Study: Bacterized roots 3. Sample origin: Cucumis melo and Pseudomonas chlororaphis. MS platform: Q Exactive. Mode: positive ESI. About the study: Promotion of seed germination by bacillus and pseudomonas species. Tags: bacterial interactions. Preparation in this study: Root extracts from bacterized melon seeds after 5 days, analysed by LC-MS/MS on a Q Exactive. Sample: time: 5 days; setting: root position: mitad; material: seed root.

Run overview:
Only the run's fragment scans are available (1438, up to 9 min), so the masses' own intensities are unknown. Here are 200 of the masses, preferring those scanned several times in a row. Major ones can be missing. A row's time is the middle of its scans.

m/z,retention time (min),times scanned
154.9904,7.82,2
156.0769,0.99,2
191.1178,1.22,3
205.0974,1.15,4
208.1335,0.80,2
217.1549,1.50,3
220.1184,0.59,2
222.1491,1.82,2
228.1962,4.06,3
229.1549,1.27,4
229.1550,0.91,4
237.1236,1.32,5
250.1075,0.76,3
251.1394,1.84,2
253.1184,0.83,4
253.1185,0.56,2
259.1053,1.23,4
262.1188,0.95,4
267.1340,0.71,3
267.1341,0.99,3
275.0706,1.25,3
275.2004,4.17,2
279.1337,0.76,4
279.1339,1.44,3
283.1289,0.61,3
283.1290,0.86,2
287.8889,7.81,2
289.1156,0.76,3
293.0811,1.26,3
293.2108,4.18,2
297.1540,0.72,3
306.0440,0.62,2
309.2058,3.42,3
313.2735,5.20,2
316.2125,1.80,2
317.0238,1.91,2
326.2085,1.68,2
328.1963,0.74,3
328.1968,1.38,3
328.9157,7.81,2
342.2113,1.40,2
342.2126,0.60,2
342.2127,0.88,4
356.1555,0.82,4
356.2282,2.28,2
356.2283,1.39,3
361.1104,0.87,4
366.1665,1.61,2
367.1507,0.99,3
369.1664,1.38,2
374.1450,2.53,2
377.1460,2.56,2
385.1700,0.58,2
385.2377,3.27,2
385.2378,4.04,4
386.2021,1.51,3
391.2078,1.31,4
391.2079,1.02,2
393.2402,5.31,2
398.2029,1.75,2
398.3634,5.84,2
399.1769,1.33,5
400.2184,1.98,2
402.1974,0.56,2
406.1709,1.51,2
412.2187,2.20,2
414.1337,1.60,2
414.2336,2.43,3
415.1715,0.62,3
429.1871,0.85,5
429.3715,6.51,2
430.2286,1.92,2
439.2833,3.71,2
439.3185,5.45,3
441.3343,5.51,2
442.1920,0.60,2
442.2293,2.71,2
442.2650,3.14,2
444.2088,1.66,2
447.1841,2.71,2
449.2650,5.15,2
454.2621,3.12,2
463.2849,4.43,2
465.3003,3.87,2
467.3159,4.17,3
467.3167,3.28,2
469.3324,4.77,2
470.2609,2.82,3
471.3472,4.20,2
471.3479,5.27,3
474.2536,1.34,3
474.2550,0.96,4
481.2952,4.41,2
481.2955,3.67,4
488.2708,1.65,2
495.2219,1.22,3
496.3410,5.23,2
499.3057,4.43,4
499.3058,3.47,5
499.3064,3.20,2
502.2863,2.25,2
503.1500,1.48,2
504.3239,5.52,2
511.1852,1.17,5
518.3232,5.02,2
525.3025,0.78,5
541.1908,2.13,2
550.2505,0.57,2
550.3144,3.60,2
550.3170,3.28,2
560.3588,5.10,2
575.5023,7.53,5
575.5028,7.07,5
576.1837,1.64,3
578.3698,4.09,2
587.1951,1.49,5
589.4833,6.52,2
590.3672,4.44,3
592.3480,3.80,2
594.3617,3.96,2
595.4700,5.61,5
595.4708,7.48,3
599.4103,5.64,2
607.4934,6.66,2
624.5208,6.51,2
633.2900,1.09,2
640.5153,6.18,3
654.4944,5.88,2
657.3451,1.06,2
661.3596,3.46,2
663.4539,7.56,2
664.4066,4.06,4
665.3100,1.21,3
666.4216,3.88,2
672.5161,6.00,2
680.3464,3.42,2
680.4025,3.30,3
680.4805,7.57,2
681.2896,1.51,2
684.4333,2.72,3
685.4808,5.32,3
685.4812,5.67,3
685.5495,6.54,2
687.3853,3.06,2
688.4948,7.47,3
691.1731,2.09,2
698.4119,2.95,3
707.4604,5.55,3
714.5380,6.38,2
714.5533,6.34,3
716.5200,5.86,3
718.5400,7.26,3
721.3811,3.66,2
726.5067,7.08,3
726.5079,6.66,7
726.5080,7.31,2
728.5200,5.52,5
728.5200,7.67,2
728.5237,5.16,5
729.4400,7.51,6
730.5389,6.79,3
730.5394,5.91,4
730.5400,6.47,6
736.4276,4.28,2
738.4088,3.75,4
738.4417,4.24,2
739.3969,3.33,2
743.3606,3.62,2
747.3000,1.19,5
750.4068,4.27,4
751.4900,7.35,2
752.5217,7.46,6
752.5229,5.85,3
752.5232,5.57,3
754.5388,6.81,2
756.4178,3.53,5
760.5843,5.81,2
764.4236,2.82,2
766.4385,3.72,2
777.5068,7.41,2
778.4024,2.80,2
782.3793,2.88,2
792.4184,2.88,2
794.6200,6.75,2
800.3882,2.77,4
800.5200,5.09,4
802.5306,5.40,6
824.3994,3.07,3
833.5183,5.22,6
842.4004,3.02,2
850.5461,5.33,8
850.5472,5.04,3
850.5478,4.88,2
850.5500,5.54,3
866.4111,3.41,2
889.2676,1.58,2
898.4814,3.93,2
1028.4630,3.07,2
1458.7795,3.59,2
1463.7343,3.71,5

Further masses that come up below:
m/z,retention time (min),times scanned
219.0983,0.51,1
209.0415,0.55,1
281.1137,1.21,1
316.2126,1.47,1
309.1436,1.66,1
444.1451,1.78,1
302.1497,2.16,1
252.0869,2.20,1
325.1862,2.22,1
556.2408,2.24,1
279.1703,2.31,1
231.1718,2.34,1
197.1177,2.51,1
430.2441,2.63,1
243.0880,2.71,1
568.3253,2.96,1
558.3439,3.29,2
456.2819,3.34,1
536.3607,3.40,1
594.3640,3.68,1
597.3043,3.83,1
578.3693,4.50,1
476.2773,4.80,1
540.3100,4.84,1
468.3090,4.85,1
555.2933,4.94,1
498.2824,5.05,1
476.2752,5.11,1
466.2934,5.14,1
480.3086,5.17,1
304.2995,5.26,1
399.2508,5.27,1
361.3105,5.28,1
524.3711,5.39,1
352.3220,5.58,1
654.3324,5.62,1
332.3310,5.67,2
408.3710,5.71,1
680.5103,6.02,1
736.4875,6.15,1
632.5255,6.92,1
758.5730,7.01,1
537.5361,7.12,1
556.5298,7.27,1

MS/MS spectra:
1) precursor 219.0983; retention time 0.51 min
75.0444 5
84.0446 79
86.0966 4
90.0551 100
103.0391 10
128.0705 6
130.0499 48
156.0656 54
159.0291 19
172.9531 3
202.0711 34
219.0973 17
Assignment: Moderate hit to Gamma-Glutamylalanine, CC(NC(=O)CCC(N)C(=O)O)C(=O)O; C8H14N2O5 as [M+H]+. The formula is firmer than the structure.
Peaks:
- m/z 84.0446 C4H6NO+ loss of C4H9NO4
- m/z 90.0551 C3H8NO2+ loss of C5H7NO3
- m/z 128.0705 C6H10NO2+ loss of C2H5NO3
- m/z 130.0499 C5H8NO3+ loss of C3H7NO2
- m/z 156.0656 C7H10NO3+ loss of CH5NO2
- m/z 202.0711 C8H12NO5+ loss of NH3
- m/z 219.0973 precursor

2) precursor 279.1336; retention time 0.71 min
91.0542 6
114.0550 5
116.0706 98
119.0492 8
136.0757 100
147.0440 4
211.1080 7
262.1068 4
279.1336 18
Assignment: tyrosyl-proline, C14H18N2O4, [M+H]+, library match (level 2). SMILES NC(Cc1ccc(O)cc1)C(=O)N1CCCC1C(=O)O.
Peaks:
- m/z 91.0542 C7H7+ benzyl/tropylium
- m/z 114.0550 C5H8NO2+ (piece *N1CCCC1C(=O)O)
- m/z 116.0706 C5H10NO2+ (piece *N1CCCC1C(=O)O)
- m/z 119.0492 C8H7O+ loss of C6H12N2O3
- m/z 136.0757 C8H10NO+ tyrosine immonium
- m/z 147.0440 C9H7O2+ loss of C5H12N2O2
- m/z 262.1068 C14H16NO4+ loss of NH3
- m/z 279.1336 precursor

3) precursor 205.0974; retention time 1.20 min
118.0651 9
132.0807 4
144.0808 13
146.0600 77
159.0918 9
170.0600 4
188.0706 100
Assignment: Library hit: Tryptophan; C11H12N2O2; [M+H]+; NC(Cc1c[nH]c2ccccc12)C(=O)O. Ambiguous: O=C(O)CNCc1c[nH]c2ccccc12 fits too.
Peaks:
- m/z 118.0651 C8H8N+ loss of C3H5NO2
- m/z 132.0807 C9H10N+ loss of C2H3NO2
- m/z 144.0808 C10H10N+ loss of CH3NO2
- m/z 146.0600 C9H8NO+ loss of C2H5NO
- m/z 159.0918 C10H11N2+ loss of CH2O2
- m/z 170.0600 C11H8NO+ loss of H2O + NH3
- m/z 188.0706 C11H10NO2+ loss of NH3

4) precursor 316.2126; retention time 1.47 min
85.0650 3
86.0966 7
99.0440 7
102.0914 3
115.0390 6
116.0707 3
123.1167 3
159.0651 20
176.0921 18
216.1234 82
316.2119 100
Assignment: [M+H]+ of C16H29NO5; best candidate, uncertain: COC(=O)CCC(=O)OCCN1C(C)(C)CC(O)CC1(C)C. Estimated probability 0.64.
Chance of each structure for C16H29NO5 [M+H]+:
- COC(=O)CCC(=O)OCCN1C(C)(C)CC(O)CC1(C)C 64%
- C=C(CC(=O)OC)OOCCN1C(C)(C)CC(O)CC1(C)C 6%
- COC(=O)CCC(=O)OCCN1C(C)(C)CCC(O)C1(C)C 3%
- not listed 27%
Peaks:
- m/z 86.0966 C5H12N+
- m/z 99.0440 C5H7O2+
- m/z 115.0390 C5H7O3+
- m/z 159.0651 C7H11O4+ loss of C9H19NO
- m/z 176.0921 C7H14NO4+ loss of C9H16O
- m/z 216.1234 C10H18NO4+ loss of C6H12O
- m/z 316.2119 precursor

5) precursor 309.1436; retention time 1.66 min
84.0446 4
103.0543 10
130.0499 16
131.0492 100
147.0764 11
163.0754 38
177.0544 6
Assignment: Level 2: C15H20N2O5 | [M+H]+ | COc1cc(C=CCNC(CCC(N)=O)C(=O)O)ccc1O.
Peaks:
- m/z 84.0446 C4H6NO+
- m/z 103.0543 C8H7+
- m/z 130.0499 C5H8NO3+ (piece *C(CCC(N)=O)C(=O)O)
- m/z 131.0492 C9H7O+ loss of C6H14N2O4
- m/z 147.0764 C5H11N2O3+ (piece *NC(CCC(N)=O)C(=O)O)
- m/z 163.0754 C10H11O2+ (piece *CC=Cc1ccc(O)c(OC)c1)

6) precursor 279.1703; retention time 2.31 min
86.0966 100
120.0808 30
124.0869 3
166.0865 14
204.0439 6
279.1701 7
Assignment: [M+H]+ of C15H22N2O3; a weak lead is H-Leu-Phe-OH, CC(C)CC(N)C(=O)NC(Cc1ccccc1)C(=O)O or something close to it. Estimated probability 0.53.
Peaks:
- m/z 86.0966 C5H12N+ loss of C10H11NO3
- m/z 120.0808 C8H10N+ loss of C7H13NO3
- m/z 166.0865 C9H12NO2+ loss of C6H11NO
- m/z 279.1701 precursor

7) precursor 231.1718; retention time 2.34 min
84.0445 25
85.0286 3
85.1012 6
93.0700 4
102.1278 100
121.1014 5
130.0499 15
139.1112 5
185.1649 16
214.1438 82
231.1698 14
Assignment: [M+H]+ of C11H22N2O3; best candidate, uncertain: 2-amino-5-(hexylamino)-5-oxopentanoic acid, CCCCCCNC(=O)CCC(N)C(=O)O. Estimated probability 0.56.
Chance of each structure for C11H22N2O3 [M+H]+:
- 2-amino-5-(hexylamino)-5-oxopentanoic acid, CCCCCCNC(=O)CCC(N)C(=O)O 56%
- not listed 44%
Peaks:
- m/z 84.0445 C4H6NO+ loss of C7H17NO2
- m/z 85.1012 C6H13+ loss of C5H10N2O3
- m/z 93.0700 C7H9+
- m/z 102.1278 C6H16N+ loss of C5H7NO3
- m/z 121.1014 C9H13+
- m/z 130.0499 C5H8NO3+ loss of C6H15N
- m/z 139.1112 C9H15O+ loss of C2H8N2O2
- m/z 185.1649 C10H21N2O+ loss of CH2O2
- m/z 214.1438 C11H20NO3+ loss of NH3
- m/z 231.1698 precursor

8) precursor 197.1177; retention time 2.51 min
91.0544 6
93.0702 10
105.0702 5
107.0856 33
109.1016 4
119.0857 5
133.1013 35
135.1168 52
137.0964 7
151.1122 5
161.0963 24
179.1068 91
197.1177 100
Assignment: [M+H]+, C11H16O3, CC12CC(O)CC(C)(C)C1=CC(=O)O2, Loliolide [level 2].
Peaks:
- m/z 91.0544 C7H7+ loss of C4H10O3
- m/z 93.0702 C7H9+ loss of C4H8O3
- m/z 105.0702 C8H9+ loss of C3H8O3
- m/z 107.0856 C8H11+ loss of C3H6O3
- m/z 109.1016 C8H13+ loss of C3H4O3
- m/z 119.0857 C9H11+ loss of C2H6O3
- m/z 133.1013 C10H13+ loss of CH2O2 + H2O
- m/z 135.1168 C10H15+ loss of CH2O3
- m/z 137.0964 C9H13O+ loss of C2H4O2
- m/z 151.1122 C10H15O+ loss of CH2O2
- m/z 161.0963 C11H13O+ loss of 2 H2O
- m/z 179.1068 C11H15O2+ loss of H2O
- m/z 197.1177 precursor

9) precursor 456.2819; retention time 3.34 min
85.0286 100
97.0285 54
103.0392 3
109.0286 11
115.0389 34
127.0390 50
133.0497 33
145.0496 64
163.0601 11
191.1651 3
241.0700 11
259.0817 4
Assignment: [M+NH4]+ of C20H38O10; a weak lead is CCCCCCCCOC1OC(COC2OC(C)C(O)C(O)C2O)C(O)C(O)C1O or something close to it. Estimated probability 0.52. Class: Fatty Acyls.
Peaks:
- m/z 85.0286 C4H5O2+
- m/z 97.0285 C5H5O2+
- m/z 109.0286 C6H5O2+
- m/z 115.0389 C5H7O3+
- m/z 127.0390 C6H7O3+
- m/z 133.0497 C5H9O4+
- m/z 145.0496 C6H9O4+
- m/z 163.0601 C6H11O5+
- m/z 241.0700 C11H13O6+

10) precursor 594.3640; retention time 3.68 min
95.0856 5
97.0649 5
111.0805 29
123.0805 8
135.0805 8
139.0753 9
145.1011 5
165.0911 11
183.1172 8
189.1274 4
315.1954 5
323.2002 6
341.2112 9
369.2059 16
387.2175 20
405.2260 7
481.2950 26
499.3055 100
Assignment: [M+NH4]+ of C32H48O9; a weak lead is CC(=O)OC(C)(C)C=CC(=O)C(C)(O)C1C(O)CC2(C)C3C(O)C=C4C(CC(O)C(O)C4(C)C)C3(C)C(=O)CC12C or something close to it. Estimated probability 0.51.
Chance of each structure for C32H48O9 [M+NH4]+:
- CC(=O)OC(C)(C)C=CC(=O)C(C)(O)C1C(O)CC2(C)C3C(O)C=C4C(CC(O)C(O)C4(C)C)C3(C)C(=O)CC12C 34%
- CC(=O)OC1C(C(C)(O)C(=O)C=CC(C)(C)O)C2(C)CC(=O)C3(C)C4CC(O)C(O)C(C)(C)C4=CCC3C2(C)C1O 5%
- CC(=O)OC(C)(C)C=CC(=O)C(C)(O)C1C(O)CC2(C)C3CC=C(C(C)C)C(CC(=O)CO)C3(CO)C(=O)CC12C 4%
- CC(=O)OC1C(O)C(C(C)(O)C(=O)C=CC(C)(C)O)C2(C)CC(=O)C3(C)C4CC(O)C(O)C(C)(C)C4=CCC3C12C 4%
- not listed 53%
Peaks:
- m/z 95.0856 C7H11+
- m/z 97.0649 C6H9O+
- m/z 111.0805 C7H11O+
- m/z 123.0805 C8H11O+
- m/z 135.0805 C9H11O+
- m/z 139.0753 C8H11O2+
- m/z 145.1011 C11H13+
- m/z 165.0911 C10H13O2+
- m/z 183.1172 C14H15+
- m/z 189.1274 C13H17O+
- m/z 315.1954 C20H27O3+
- m/z 323.2002 C22H27O2+
- m/z 341.2112 C22H29O3+
- m/z 387.2175 C23H31O5+
- m/z 405.2260 C23H33O6+ loss of C9H19NO3
- m/z 481.2950 C30H41O5+
- m/z 499.3055 C30H43O6+

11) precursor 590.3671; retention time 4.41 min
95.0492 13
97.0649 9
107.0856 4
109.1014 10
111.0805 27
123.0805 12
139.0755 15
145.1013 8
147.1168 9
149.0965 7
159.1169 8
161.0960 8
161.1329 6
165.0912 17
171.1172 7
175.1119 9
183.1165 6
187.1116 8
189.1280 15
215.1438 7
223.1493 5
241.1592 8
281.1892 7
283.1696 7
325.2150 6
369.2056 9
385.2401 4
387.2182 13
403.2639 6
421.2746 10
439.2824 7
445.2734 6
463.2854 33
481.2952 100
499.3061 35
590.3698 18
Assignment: [M+NH4]+ of C33H48O8; best candidate, uncertain: CCC(=O)OC(C)(C)C=CC(=O)C(C)(O)C1C(O)CC2(C)C3CC=C4C(CC(O)C(=O)C4(C)C)C3(C)C(=O)CC12C. Estimated probability 0.62.
Chance of each structure for C33H48O8 [M+NH4]+:
- CCC(=O)OC(C)(C)C=CC(=O)C(C)(O)C1C(O)CC2(C)C3CC=C4C(CC(O)C(=O)C4(C)C)C3(C)C(=O)CC12C 62%
- not listed 38%
Peaks:
- m/z 95.0492 C6H7O+
- m/z 97.0649 C6H9O+
- m/z 109.1014 C8H13+
- m/z 111.0805 C7H11O+
- m/z 123.0805 C8H11O+
- m/z 139.0755 C8H11O2+
- m/z 145.1013 C11H13+
- m/z 147.1168 C11H15+
- m/z 149.0965 C10H13O+
- m/z 159.1169 C12H15+
- m/z 161.0960 C11H13O+
- m/z 161.1329 C12H17+
- m/z 165.0912 C10H13O2+
- m/z 171.1172 C13H15+
- m/z 175.1119 C12H15O+
- m/z 183.1165 C14H15+
- m/z 187.1116 C13H15O+
- m/z 189.1280 C13H17O+
- m/z 215.1438 C15H19O+
- m/z 223.1493 C17H19+
- m/z 241.1592 C17H21O+
- m/z 281.1892 C20H25O+
- m/z 283.1696 C19H23O2+
- m/z 325.2150 C22H29O2+
- m/z 369.2056 C23H29O4+
- m/z 387.2182 C23H31O5+
- m/z 439.2824 C28H39O4+ loss of C5H13NO4
- m/z 445.2734 C30H37O3+
- m/z 463.2854 C30H39O4+
- m/z 481.2952 C30H41O5+
- m/z 499.3061 C30H43O6+ loss of C3H9NO2
- m/z 590.3698 precursor

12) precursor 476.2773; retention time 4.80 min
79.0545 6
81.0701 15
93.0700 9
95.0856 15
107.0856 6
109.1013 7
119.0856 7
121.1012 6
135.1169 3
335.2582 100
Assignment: Fragments are those of a lysophosphatidylethanolamine. Mass fits LPE 18:3, C23H42NO7P, as [M+H]+.
Peaks:
- m/z 79.0545 C6H7+
- m/z 81.0701 C6H9+
- m/z 93.0700 C7H9+
- m/z 95.0856 C7H11+
- m/z 107.0856 C8H11+
- m/z 109.1013 C8H13+
- m/z 119.0856 C9H11+
- m/z 121.1012 C9H13+
- m/z 335.2582 C21H35O3+ loss of C2H8NO4P

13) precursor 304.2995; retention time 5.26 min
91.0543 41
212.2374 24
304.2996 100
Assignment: [M]+ of C21H38N: Benzododecinium, CCCCCCCCCCCC[N+](C)(C)Cc1ccccc1, or an isomer much like it. Estimated probability 0.97.
Peaks:
- m/z 91.0543 C7H7+
- m/z 212.2374 C14H30N+ loss of C7H8
- m/z 304.2996 precursor

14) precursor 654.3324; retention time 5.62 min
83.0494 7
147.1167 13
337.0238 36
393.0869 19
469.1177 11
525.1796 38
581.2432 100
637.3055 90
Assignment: [M+NH4]+ of C33H50O8P2; best candidate, uncertain: CC(C)(C)c1ccc(OP2(=O)OCC3(CO2)COP(=O)(Oc2ccc(C(C)(C)C)cc2C(C)(C)C)OC3)c(C(C)(C)C)c1. Estimated probability 0.66.
Chance of each structure for C33H50O8P2 [M+NH4]+:
- CC(C)(C)c1ccc(OP2(=O)OCC3(CO2)COP(=O)(Oc2ccc(C(C)(C)C)cc2C(C)(C)C)OC3)c(C(C)(C)C)c1 66%
- not listed 34%
Peaks:
- m/z 83.0494 C5H7O+
- m/z 147.1167 C11H15+
- m/z 337.0238 C11H15O8P2+
- m/z 393.0869 C15H23O8P2+
- m/z 469.1177 C21H27O8P2+ loss of C12H27N
- m/z 525.1796 C25H35O8P2+ loss of C8H19N
- m/z 581.2432 C29H43O8P2+ loss of C4H11N
- m/z 637.3055 C33H51O8P2+ loss of NH3

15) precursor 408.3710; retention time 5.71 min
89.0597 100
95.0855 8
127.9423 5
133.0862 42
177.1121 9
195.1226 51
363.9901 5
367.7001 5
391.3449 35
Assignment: [M+NH4]+ of C22H46O5; a weak lead is 2-[2-[2-(2-tetradecoxyethoxy)ethoxy]ethoxy]ethanol, CCCCCCCCCCCCCCOCCOCCOCCOCCO or something close to it. Estimated probability 0.62.
Peaks:
- m/z 95.0855 C7H11+
- m/z 195.1226 C8H19O5+

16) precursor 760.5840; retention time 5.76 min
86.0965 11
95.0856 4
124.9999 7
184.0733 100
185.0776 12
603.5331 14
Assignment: PC 34:1, C42H82NO8P, [M+H]+; phosphatidylcholine by its class-specific fragments. Sum composition; the individual chains are not resolved.
Peaks:
- m/z 86.0965 C5H12N+
- m/z 95.0856 C7H11+
- m/z 124.9999 C2H6O4P+
- m/z 184.0733 C5H15NO4P+
- m/z 603.5331 C39H71O4+

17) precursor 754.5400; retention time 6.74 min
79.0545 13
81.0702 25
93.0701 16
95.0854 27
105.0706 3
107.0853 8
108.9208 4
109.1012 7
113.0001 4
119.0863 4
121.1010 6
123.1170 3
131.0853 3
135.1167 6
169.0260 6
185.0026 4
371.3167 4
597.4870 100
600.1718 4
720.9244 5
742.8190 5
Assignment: Likely the lipid PA 39:5 (C42H73O8P, [M+NH4]+). Estimated probability 0.81.
Peaks:
- m/z 79.0545 C6H7+
- m/z 81.0702 C6H9+
- m/z 93.0701 C7H9+
- m/z 95.0854 C7H11+
- m/z 107.0853 C8H11+
- m/z 109.1012 C8H13+
- m/z 113.0001 CH6O4P+
- m/z 119.0863 C9H11+
- m/z 121.1010 C9H13+
- m/z 135.1167 C10H15+
- m/z 169.0260 C4H10O5P+

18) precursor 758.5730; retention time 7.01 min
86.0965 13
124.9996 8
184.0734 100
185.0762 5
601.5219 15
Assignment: Level 3: PC 34:2 | C42H80NO8P | [M+H]+.
Peaks:
- m/z 86.0965 C5H12N+
- m/z 124.9996 C2H6O4P+
- m/z 184.0734 C5H15NO4P+
- m/z 601.5219 C39H69O4+

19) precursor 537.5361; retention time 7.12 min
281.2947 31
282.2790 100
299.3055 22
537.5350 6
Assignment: [M+H]+ of C34H68N2O2; probably N-[2-(hexadecanoylamino)ethyl]hexadecanamide, CCCCCCCCCCCCCCCC(=O)NCCNC(=O)CCCCCCCCCCCCCCC or a near isomer. Estimated probability 0.73.
Peaks:
- m/z 281.2947 C18H37N2+
- m/z 282.2790 C18H36NO+
- m/z 299.3055 C18H39N2O+
- m/z 537.5350 precursor

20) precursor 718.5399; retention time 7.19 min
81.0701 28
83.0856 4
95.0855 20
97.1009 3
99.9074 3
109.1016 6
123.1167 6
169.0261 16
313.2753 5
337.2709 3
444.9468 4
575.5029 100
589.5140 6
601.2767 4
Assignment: [M+NH4]+ of C39H73O8P; a weak lead is 1-palmitoyl-2-linoleoyl-glycero-3-phosphoethanol, CCCCCC=CCC=CCCCCCCCC(=O)OC(COC(=O)CCCCCCCCCCCCCCC)COP(=O)(O)OCC or something close to it. Estimated probability 0.65.
Peaks:
- m/z 81.0701 C6H9+
- m/z 83.0856 C6H11+
- m/z 95.0855 C7H11+
- m/z 109.1016 C8H13+
- m/z 123.1167 C9H15+
- m/z 169.0261 C4H10O5P+
- m/z 313.2753 C19H37O3+
- m/z 575.5029 C37H67O4+

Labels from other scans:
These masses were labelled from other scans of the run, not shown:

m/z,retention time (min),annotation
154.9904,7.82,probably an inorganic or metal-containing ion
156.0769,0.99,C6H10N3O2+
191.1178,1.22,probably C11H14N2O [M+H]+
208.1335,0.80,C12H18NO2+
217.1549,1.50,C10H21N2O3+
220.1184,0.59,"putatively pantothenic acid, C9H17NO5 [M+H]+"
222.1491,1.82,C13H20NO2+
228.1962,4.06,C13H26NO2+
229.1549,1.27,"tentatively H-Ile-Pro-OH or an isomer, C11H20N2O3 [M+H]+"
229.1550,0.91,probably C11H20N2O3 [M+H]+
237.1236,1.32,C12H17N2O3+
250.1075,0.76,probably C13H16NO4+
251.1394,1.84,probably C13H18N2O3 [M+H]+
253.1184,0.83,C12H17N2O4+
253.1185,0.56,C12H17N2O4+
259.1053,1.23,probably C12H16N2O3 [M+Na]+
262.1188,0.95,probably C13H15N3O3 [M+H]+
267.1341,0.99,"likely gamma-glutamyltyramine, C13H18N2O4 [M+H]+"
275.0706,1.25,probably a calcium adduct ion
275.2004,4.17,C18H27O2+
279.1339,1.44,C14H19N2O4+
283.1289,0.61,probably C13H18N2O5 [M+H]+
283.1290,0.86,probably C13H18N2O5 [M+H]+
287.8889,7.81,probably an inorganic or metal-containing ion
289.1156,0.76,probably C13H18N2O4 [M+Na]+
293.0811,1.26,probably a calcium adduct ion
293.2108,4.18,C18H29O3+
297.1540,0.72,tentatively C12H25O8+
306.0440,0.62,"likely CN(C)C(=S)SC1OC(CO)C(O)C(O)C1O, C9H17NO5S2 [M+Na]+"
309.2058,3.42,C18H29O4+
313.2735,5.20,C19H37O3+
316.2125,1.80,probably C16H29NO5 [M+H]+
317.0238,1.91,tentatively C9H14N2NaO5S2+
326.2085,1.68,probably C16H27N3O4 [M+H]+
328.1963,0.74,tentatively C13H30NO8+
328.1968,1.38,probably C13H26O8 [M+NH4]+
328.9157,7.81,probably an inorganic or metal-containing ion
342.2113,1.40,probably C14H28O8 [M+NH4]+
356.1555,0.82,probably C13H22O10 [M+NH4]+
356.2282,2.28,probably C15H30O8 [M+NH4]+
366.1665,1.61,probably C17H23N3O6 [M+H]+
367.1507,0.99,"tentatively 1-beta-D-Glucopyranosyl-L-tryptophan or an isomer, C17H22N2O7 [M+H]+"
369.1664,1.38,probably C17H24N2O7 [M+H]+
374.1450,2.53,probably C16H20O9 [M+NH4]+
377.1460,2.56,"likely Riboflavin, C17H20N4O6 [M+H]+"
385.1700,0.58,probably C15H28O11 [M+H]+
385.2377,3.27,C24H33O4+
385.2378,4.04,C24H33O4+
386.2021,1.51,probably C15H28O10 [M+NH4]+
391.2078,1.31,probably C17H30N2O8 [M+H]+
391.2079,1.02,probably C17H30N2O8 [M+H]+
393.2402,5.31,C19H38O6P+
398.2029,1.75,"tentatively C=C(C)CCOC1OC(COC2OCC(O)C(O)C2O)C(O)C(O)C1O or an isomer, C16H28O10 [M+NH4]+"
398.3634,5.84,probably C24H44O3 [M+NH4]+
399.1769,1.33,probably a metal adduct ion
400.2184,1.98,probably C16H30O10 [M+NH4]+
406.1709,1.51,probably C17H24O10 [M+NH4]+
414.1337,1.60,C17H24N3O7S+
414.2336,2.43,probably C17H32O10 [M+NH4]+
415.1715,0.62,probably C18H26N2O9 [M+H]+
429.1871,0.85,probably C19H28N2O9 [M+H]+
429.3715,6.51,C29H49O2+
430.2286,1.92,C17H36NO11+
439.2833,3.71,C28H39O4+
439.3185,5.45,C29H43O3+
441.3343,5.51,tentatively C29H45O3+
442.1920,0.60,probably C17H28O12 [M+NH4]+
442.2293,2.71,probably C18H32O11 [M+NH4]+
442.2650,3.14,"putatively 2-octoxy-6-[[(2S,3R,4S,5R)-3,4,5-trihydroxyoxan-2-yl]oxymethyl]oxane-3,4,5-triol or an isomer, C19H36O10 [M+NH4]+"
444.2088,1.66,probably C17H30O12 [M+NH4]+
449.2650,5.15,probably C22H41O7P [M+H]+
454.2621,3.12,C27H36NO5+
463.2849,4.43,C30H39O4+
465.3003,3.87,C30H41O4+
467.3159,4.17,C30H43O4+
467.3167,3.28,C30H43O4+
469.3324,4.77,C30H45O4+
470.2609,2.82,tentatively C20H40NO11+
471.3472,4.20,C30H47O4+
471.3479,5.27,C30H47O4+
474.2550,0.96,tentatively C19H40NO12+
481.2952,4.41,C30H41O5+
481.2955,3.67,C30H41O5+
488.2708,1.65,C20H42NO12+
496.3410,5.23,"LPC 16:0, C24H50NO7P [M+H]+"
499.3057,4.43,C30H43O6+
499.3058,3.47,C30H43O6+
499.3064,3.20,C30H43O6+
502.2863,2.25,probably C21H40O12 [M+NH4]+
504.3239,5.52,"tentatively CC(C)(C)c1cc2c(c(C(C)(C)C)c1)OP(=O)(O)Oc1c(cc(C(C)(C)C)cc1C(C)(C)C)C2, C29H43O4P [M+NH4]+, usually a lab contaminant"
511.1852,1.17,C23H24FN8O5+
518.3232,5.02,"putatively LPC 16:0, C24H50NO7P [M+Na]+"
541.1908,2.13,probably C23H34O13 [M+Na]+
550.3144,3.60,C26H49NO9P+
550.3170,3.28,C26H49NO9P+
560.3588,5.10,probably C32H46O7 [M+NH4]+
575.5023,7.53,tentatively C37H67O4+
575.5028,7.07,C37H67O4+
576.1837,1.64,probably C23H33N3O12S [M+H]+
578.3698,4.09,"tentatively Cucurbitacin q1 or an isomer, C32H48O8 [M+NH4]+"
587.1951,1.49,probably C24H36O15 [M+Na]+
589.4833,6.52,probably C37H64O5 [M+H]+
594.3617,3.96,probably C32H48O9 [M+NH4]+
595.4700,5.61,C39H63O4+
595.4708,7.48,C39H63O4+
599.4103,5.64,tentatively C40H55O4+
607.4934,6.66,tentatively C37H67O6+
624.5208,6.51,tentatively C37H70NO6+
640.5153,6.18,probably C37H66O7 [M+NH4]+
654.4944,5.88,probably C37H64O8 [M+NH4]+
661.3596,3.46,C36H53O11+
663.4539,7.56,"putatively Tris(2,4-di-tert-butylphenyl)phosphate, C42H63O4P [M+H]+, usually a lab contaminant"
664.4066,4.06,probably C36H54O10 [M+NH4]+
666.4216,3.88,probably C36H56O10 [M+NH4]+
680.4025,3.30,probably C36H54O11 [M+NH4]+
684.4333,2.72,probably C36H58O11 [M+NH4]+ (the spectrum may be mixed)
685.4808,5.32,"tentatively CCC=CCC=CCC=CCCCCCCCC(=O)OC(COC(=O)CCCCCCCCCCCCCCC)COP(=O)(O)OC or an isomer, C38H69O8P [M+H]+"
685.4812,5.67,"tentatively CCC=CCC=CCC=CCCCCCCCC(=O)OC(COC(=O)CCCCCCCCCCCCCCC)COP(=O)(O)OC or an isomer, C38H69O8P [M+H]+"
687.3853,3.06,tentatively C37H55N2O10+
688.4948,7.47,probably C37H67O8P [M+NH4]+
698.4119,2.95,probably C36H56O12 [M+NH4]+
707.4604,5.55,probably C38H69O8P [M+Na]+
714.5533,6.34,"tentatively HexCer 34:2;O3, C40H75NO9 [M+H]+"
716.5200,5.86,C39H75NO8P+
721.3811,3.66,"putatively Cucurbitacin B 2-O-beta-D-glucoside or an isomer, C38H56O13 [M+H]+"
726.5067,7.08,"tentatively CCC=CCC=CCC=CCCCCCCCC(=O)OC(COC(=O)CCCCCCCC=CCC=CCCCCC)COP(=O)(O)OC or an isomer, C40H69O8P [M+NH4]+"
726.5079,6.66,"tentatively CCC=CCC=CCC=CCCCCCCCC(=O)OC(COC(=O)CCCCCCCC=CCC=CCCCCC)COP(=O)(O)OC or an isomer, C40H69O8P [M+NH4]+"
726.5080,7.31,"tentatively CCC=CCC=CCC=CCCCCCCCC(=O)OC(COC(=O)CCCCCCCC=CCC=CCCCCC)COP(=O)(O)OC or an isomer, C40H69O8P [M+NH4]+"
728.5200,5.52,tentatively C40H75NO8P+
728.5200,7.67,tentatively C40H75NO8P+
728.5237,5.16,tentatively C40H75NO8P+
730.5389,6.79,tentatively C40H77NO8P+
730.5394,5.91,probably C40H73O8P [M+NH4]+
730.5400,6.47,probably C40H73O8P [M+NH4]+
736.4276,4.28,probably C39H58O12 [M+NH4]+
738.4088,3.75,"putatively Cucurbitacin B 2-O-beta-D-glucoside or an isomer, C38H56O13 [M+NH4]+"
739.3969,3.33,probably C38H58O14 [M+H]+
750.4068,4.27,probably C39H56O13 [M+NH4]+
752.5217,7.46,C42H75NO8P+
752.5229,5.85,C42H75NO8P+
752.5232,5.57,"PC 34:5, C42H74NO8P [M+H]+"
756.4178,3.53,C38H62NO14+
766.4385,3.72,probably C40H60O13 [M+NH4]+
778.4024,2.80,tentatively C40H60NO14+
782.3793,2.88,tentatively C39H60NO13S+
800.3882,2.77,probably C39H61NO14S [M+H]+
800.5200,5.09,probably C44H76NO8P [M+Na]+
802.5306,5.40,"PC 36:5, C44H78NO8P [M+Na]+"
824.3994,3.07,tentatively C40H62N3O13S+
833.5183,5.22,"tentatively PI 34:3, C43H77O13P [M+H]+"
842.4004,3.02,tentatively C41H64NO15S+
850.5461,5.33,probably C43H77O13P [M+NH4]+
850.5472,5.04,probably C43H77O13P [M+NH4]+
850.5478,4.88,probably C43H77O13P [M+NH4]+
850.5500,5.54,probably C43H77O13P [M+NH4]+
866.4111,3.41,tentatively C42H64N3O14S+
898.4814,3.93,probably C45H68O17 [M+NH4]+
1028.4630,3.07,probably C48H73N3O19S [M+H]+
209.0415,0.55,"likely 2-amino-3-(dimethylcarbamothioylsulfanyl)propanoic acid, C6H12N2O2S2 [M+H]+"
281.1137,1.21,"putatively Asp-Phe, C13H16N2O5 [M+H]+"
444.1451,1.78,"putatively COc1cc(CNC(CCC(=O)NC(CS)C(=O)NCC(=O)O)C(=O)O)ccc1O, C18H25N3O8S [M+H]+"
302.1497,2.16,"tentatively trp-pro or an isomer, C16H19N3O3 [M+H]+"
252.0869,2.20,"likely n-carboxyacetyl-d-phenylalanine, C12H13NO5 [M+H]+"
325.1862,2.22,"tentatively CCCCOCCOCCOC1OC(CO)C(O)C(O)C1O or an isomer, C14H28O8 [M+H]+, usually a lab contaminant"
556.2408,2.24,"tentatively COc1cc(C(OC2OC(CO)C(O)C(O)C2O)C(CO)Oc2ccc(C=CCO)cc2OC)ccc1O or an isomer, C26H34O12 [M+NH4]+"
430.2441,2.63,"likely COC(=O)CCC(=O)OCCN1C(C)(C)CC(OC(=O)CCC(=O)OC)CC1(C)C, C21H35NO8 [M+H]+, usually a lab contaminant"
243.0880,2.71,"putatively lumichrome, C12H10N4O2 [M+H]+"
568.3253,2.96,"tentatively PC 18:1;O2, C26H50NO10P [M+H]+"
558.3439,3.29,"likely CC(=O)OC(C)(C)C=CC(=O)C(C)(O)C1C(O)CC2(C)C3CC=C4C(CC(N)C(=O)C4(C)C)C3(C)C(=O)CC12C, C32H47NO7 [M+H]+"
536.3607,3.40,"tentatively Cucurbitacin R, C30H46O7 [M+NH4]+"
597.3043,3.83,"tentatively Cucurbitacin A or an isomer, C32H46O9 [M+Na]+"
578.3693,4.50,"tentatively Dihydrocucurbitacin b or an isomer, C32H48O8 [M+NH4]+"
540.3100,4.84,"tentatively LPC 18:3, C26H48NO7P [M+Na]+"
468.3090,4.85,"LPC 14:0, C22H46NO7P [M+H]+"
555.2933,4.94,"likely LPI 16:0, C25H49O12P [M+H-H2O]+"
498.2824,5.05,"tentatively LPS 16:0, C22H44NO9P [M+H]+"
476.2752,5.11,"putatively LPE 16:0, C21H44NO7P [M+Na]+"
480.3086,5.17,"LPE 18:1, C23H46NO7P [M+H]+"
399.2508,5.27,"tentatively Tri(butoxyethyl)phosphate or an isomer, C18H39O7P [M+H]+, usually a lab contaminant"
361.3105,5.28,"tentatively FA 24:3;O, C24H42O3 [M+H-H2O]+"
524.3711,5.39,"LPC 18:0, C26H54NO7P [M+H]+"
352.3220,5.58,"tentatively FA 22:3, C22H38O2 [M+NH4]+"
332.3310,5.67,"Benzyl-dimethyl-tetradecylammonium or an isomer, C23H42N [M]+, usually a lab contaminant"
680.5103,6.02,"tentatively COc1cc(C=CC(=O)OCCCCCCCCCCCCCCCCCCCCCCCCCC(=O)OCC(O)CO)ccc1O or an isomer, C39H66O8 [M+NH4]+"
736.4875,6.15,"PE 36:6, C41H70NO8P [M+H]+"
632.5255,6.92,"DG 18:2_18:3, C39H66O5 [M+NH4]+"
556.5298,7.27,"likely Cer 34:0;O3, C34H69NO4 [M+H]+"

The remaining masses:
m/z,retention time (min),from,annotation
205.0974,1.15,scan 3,"putatively Tryptophan or an isomer, C11H12N2O2 [M+H]+"
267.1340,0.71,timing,probably [M+H]+ of the molecule that gives 289.1156 (C13H18N2O4)
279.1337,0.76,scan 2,"putatively tyrosyl-proline, C14H18N2O4 [M+H]+"
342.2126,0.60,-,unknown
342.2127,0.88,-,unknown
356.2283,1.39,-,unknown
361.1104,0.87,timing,probably [M+Na]+ of the molecule that gives 356.1555 (C13H22O10)
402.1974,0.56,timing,probably [M+NH4]+ of the molecule that gives 385.1700 (C15H28O11)
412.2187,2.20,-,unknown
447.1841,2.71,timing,probably [M+Na]+ of the molecule that gives 442.2293 (C18H32O11)
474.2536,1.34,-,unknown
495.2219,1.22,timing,probably [2M+Na]+ of the molecule that gives 259.1053 (C12H16N2O3)
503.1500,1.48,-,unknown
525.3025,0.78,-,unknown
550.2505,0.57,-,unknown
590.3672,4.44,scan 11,"tentatively CCC(=O)OC(C)(C)C=CC(=O)C(C)(O)C1C(O)CC2(C)C3CC=C4C(CC(O)C(=O)C4(C)C)C3(C)C(=O)CC12C, C33H48O8 [M+NH4]+"
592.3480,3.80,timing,probably [M+NH4]+ of the molecule that gives 597.3043 (tentatively Cucurbitacin A or an isomer)
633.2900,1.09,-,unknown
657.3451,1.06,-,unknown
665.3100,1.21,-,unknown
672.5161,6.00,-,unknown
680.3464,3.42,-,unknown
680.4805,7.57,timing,"probably [M+NH4]+ of the molecule that gives 663.4539 (putatively Tris(2,4-di-tert-butylphenyl)phosphate), usually a lab contaminant"
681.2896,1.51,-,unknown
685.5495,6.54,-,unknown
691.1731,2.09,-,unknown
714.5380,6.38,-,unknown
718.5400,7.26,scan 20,"tentatively 1-palmitoyl-2-linoleoyl-glycero-3-phosphoethanol or an isomer, C39H73O8P [M+NH4]+"
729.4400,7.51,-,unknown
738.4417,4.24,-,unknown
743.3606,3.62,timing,probably [M+Na]+ of the molecule that gives 721.3811 (putatively Cucurbitacin B 2-O-beta-D-glucoside or an isomer)
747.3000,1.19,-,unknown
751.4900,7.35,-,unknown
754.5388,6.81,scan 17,"likely PA 39:5, C42H73O8P [M+NH4]+"
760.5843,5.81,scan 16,"PC 34:1, C42H82NO8P [M+H]+"
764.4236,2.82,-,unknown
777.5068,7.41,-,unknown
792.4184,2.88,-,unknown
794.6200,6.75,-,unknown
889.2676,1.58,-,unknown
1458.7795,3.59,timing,probably [2M+NH4]+ of the molecule that gives 721.3811 (putatively Cucurbitacin B 2-O-beta-D-glucoside or an isomer)
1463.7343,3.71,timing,probably [2M+Na]+ of the molecule that gives 721.3811 (putatively Cucurbitacin B 2-O-beta-D-glucoside or an isomer)
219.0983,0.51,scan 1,"tentatively Gamma-Glutamylalanine or an isomer, C8H14N2O5 [M+H]+"
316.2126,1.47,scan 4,"tentatively COC(=O)CCC(=O)OCCN1C(C)(C)CC(O)CC1(C)C, C16H29NO5 [M+H]+, usually a lab contaminant"
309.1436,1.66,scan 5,"putatively COc1cc(C=CCNC(CCC(N)=O)C(=O)O)ccc1O, C15H20N2O5 [M+H]+"
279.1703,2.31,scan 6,"tentatively H-Leu-Phe-OH or an isomer, C15H22N2O3 [M+H]+"
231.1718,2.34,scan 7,"tentatively 2-amino-5-(hexylamino)-5-oxopentanoic acid, C11H22N2O3 [M+H]+"
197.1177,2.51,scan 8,"putatively Loliolide, C11H16O3 [M+H]+"
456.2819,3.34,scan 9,"tentatively CCCCCCCCOC1OC(COC2OC(C)C(O)C(O)C2O)C(O)C(O)C1O or an isomer, C20H38O10 [M+NH4]+"
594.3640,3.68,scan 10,"tentatively CC(=O)OC(C)(C)C=CC(=O)C(C)(O)C1C(O)CC2(C)C3C(O)C=C4C(CC(O)C(O)C4(C)C)C3(C)C(=O)CC12C or an isomer, C32H48O9 [M+NH4]+"
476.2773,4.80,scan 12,"LPE 18:3, C23H42NO7P [M+H]+"
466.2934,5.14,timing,probably [M+NH4]+ of the molecule that gives 449.2650 (C22H41O7P)
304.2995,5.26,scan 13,"Benzododecinium or an isomer, C21H38N [M]+, usually a lab contaminant"
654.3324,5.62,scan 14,"tentatively CC(C)(C)c1ccc(OP2(=O)OCC3(CO2)COP(=O)(Oc2ccc(C(C)(C)C)cc2C(C)(C)C)OC3)c(C(C)(C)C)c1, C33H50O8P2 [M+NH4]+, usually a lab contaminant"
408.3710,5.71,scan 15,"tentatively 2-[2-[2-(2-tetradecoxyethoxy)ethoxy]ethoxy]ethanol or an isomer, C22H46O5 [M+NH4]+, usually a lab contaminant"
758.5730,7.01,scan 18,"PC 34:2, C42H80NO8P [M+H]+"
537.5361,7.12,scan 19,"likely N-[2-(hexadecanoylamino)ethyl]hexadecanamide or an isomer, C34H68N2O2 [M+H]+, usually a lab contaminant"

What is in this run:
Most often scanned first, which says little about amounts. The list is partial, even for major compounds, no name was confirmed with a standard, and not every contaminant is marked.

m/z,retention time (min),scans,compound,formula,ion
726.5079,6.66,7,tentatively CCC=CCC=CCC=CCCCCCCCC(=O)OC(COC(=O)CCCCCCCC=CCC=CCCCCC)COP(=O)(O)OC or an isomer,C40H69O8P,[M+NH4]+
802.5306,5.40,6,PC 36:5,C44H78NO8P,[M+Na]+
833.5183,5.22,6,tentatively PI 34:3,C43H77O13P,[M+H]+
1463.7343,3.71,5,putatively Cucurbitacin B 2-O-beta-D-glucoside or an isomer,C38H56O13,probably [2M+Na]+
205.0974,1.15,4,putatively Tryptophan or an isomer,C11H12N2O2,[M+H]+
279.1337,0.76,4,putatively tyrosyl-proline,C14H18N2O4,[M+H]+
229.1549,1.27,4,tentatively H-Ile-Pro-OH or an isomer,C11H20N2O3,[M+H]+
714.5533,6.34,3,tentatively HexCer 34:2;O3,C40H75NO9,[M+H]+
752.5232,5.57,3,PC 34:5,C42H74NO8P,[M+H]+
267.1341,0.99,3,likely gamma-glutamyltyramine,C13H18N2O4,[M+H]+
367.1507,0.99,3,tentatively 1-beta-D-Glucopyranosyl-L-tryptophan or an isomer,C17H22N2O7,[M+H]+
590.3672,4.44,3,tentatively CCC(=O)OC(C)(C)C=CC(=O)C(C)(O)C1C(O)CC2(C)C3CC=C4C(CC(O)C(=O)C4(C)C)C3(C)C(=O)CC12C,C33H48O8,[M+NH4]+
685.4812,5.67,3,tentatively CCC=CCC=CCC=CCCCCCCCC(=O)OC(COC(=O)CCCCCCCCCCCCCCC)COP(=O)(O)OC or an isomer,C38H69O8P,[M+H]+
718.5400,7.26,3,tentatively 1-palmitoyl-2-linoleoyl-glycero-3-phosphoethanol or an isomer,C39H73O8P,[M+NH4]+
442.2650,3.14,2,"putatively 2-octoxy-6-[[(2S,3R,4S,5R)-3,4,5-trihydroxyoxan-2-yl]oxymethyl]oxane-3,4,5-triol or an isomer",C19H36O10,[M+NH4]+
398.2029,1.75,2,tentatively C=C(C)CCOC1OC(COC2OCC(O)C(O)C2O)C(O)C(O)C1O or an isomer,C16H28O10,[M+NH4]+
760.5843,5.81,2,PC 34:1,C42H82NO8P,[M+H]+
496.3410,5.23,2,LPC 16:0,C24H50NO7P,[M+H]+
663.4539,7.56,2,"putatively Tris(2,4-di-tert-butylphenyl)phosphate, usually a lab contaminant",C42H63O4P,[M+H]+
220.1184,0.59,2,putatively pantothenic acid,C9H17NO5,[M+H]+
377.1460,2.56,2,likely Riboflavin,C17H20N4O6,[M+H]+
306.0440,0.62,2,likely CN(C)C(=S)SC1OC(CO)C(O)C(O)C1O,C9H17NO5S2,[M+Na]+
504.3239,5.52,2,"tentatively CC(C)(C)c1cc2c(c(C(C)(C)C)c1)OP(=O)(O)Oc1c(cc(C(C)(C)C)cc1C(C)(C)C)C2, usually a lab contaminant",C29H43O4P,[M+NH4]+
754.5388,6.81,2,likely PA 39:5,C42H73O8P,[M+NH4]+
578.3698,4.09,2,tentatively Cucurbitacin q1 or an isomer,C32H48O8,[M+NH4]+
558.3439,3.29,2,likely CC(=O)OC(C)(C)C=CC(=O)C(C)(O)C1C(O)CC2(C)C3CC=C4C(CC(N)C(=O)C4(C)C)C3(C)C(=O)CC12C,C32H47NO7,[M+H]+
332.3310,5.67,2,"Benzyl-dimethyl-tetradecylammonium or an isomer, usually a lab contaminant",C23H42N,[M]+
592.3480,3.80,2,tentatively Cucurbitacin A or an isomer,C32H46O9,probably [M+NH4]+
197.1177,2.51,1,putatively Loliolide,C11H16O3,[M+H]+
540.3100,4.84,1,tentatively LPC 18:3,C26H48NO7P,[M+Na]+
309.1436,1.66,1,putatively COc1cc(C=CCNC(CCC(N)=O)C(=O)O)ccc1O,C15H20N2O5,[M+H]+
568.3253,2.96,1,tentatively PC 18:1;O2,C26H50NO10P,[M+H]+
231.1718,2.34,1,tentatively 2-amino-5-(hexylamino)-5-oxopentanoic acid,C11H22N2O3,[M+H]+
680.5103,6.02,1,tentatively COc1cc(C=CC(=O)OCCCCCCCCCCCCCCCCCCCCCCCCCC(=O)OCC(O)CO)ccc1O or an isomer,C39H66O8,[M+NH4]+
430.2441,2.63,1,"likely COC(=O)CCC(=O)OCCN1C(C)(C)CC(OC(=O)CCC(=O)OC)CC1(C)C, usually a lab contaminant",C21H35NO8,[M+H]+
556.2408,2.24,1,tentatively COc1cc(C(OC2OC(CO)C(O)C(O)C2O)C(CO)Oc2ccc(C=CCO)cc2OC)ccc1O or an isomer,C26H34O12,[M+NH4]+
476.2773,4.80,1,LPE 18:3,C23H42NO7P,[M+H]+
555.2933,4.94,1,likely LPI 16:0,C25H49O12P,[M+H-H2O]+
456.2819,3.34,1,tentatively CCCCCCCCOC1OC(COC2OC(C)C(O)C(O)C2O)C(O)C(O)C1O or an isomer,C20H38O10,[M+NH4]+
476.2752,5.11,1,putatively LPE 16:0,C21H44NO7P,[M+Na]+
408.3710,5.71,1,"tentatively 2-[2-[2-(2-tetradecoxyethoxy)ethoxy]ethoxy]ethanol or an isomer, usually a lab contaminant",C22H46O5,[M+NH4]+
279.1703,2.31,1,tentatively H-Leu-Phe-OH or an isomer,C15H22N2O3,[M+H]+
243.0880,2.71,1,putatively lumichrome,C12H10N4O2,[M+H]+
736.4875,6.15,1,PE 36:6,C41H70NO8P,[M+H]+
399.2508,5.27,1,"tentatively Tri(butoxyethyl)phosphate or an isomer, usually a lab contaminant",C18H39O7P,[M+H]+
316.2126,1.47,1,"tentatively COC(=O)CCC(=O)OCCN1C(C)(C)CC(O)CC1(C)C, usually a lab contaminant",C16H29NO5,[M+H]+
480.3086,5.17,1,LPE 18:1,C23H46NO7P,[M+H]+
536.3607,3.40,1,tentatively Cucurbitacin R,C30H46O7,[M+NH4]+
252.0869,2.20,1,likely n-carboxyacetyl-d-phenylalanine,C12H13NO5,[M+H]+
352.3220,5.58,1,tentatively FA 22:3,C22H38O2,[M+NH4]+
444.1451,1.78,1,putatively COc1cc(CNC(CCC(=O)NC(CS)C(=O)NCC(=O)O)C(=O)O)ccc1O,C18H25N3O8S,[M+H]+
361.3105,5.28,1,tentatively FA 24:3;O,C24H42O3,[M+H-H2O]+
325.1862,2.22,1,"tentatively CCCCOCCOCCOC1OC(CO)C(O)C(O)C1O or an isomer, usually a lab contaminant",C14H28O8,[M+H]+
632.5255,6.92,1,DG 18:2_18:3,C39H66O5,[M+NH4]+
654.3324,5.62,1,"tentatively CC(C)(C)c1ccc(OP2(=O)OCC3(CO2)COP(=O)(Oc2ccc(C(C)(C)C)cc2C(C)(C)C)OC3)c(C(C)(C)C)c1, usually a lab contaminant",C33H50O8P2,[M+NH4]+
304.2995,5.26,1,"Benzododecinium or an isomer, usually a lab contaminant",C21H38N,[M]+
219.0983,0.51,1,tentatively Gamma-Glutamylalanine or an isomer,C8H14N2O5,[M+H]+
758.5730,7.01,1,PC 34:2,C42H80NO8P,[M+H]+
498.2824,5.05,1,tentatively LPS 16:0,C22H44NO9P,[M+H]+
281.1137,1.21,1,putatively Asp-Phe,C13H16N2O5,[M+H]+
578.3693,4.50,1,tentatively Dihydrocucurbitacin b or an isomer,C32H48O8,[M+NH4]+
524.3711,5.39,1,LPC 18:0,C26H54NO7P,[M+H]+
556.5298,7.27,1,likely Cer 34:0;O3,C34H69NO4,[M+H]+
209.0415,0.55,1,likely 2-amino-3-(dimethylcarbamothioylsulfanyl)propanoic acid,C6H12N2O2S2,[M+H]+
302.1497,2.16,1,tentatively trp-pro or an isomer,C16H19N3O3,[M+H]+
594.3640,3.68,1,tentatively CC(=O)OC(C)(C)C=CC(=O)C(C)(O)C1C(O)CC2(C)C3C(O)C=C4C(CC(O)C(O)C4(C)C)C3(C)C(=O)CC12C or an isomer,C32H48O9,[M+NH4]+
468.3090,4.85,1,LPC 14:0,C22H46NO7P,[M+H]+
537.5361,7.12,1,"likely N-[2-(hexadecanoylamino)ethyl]hexadecanamide or an isomer, usually a lab contaminant",C34H68N2O2,[M+H]+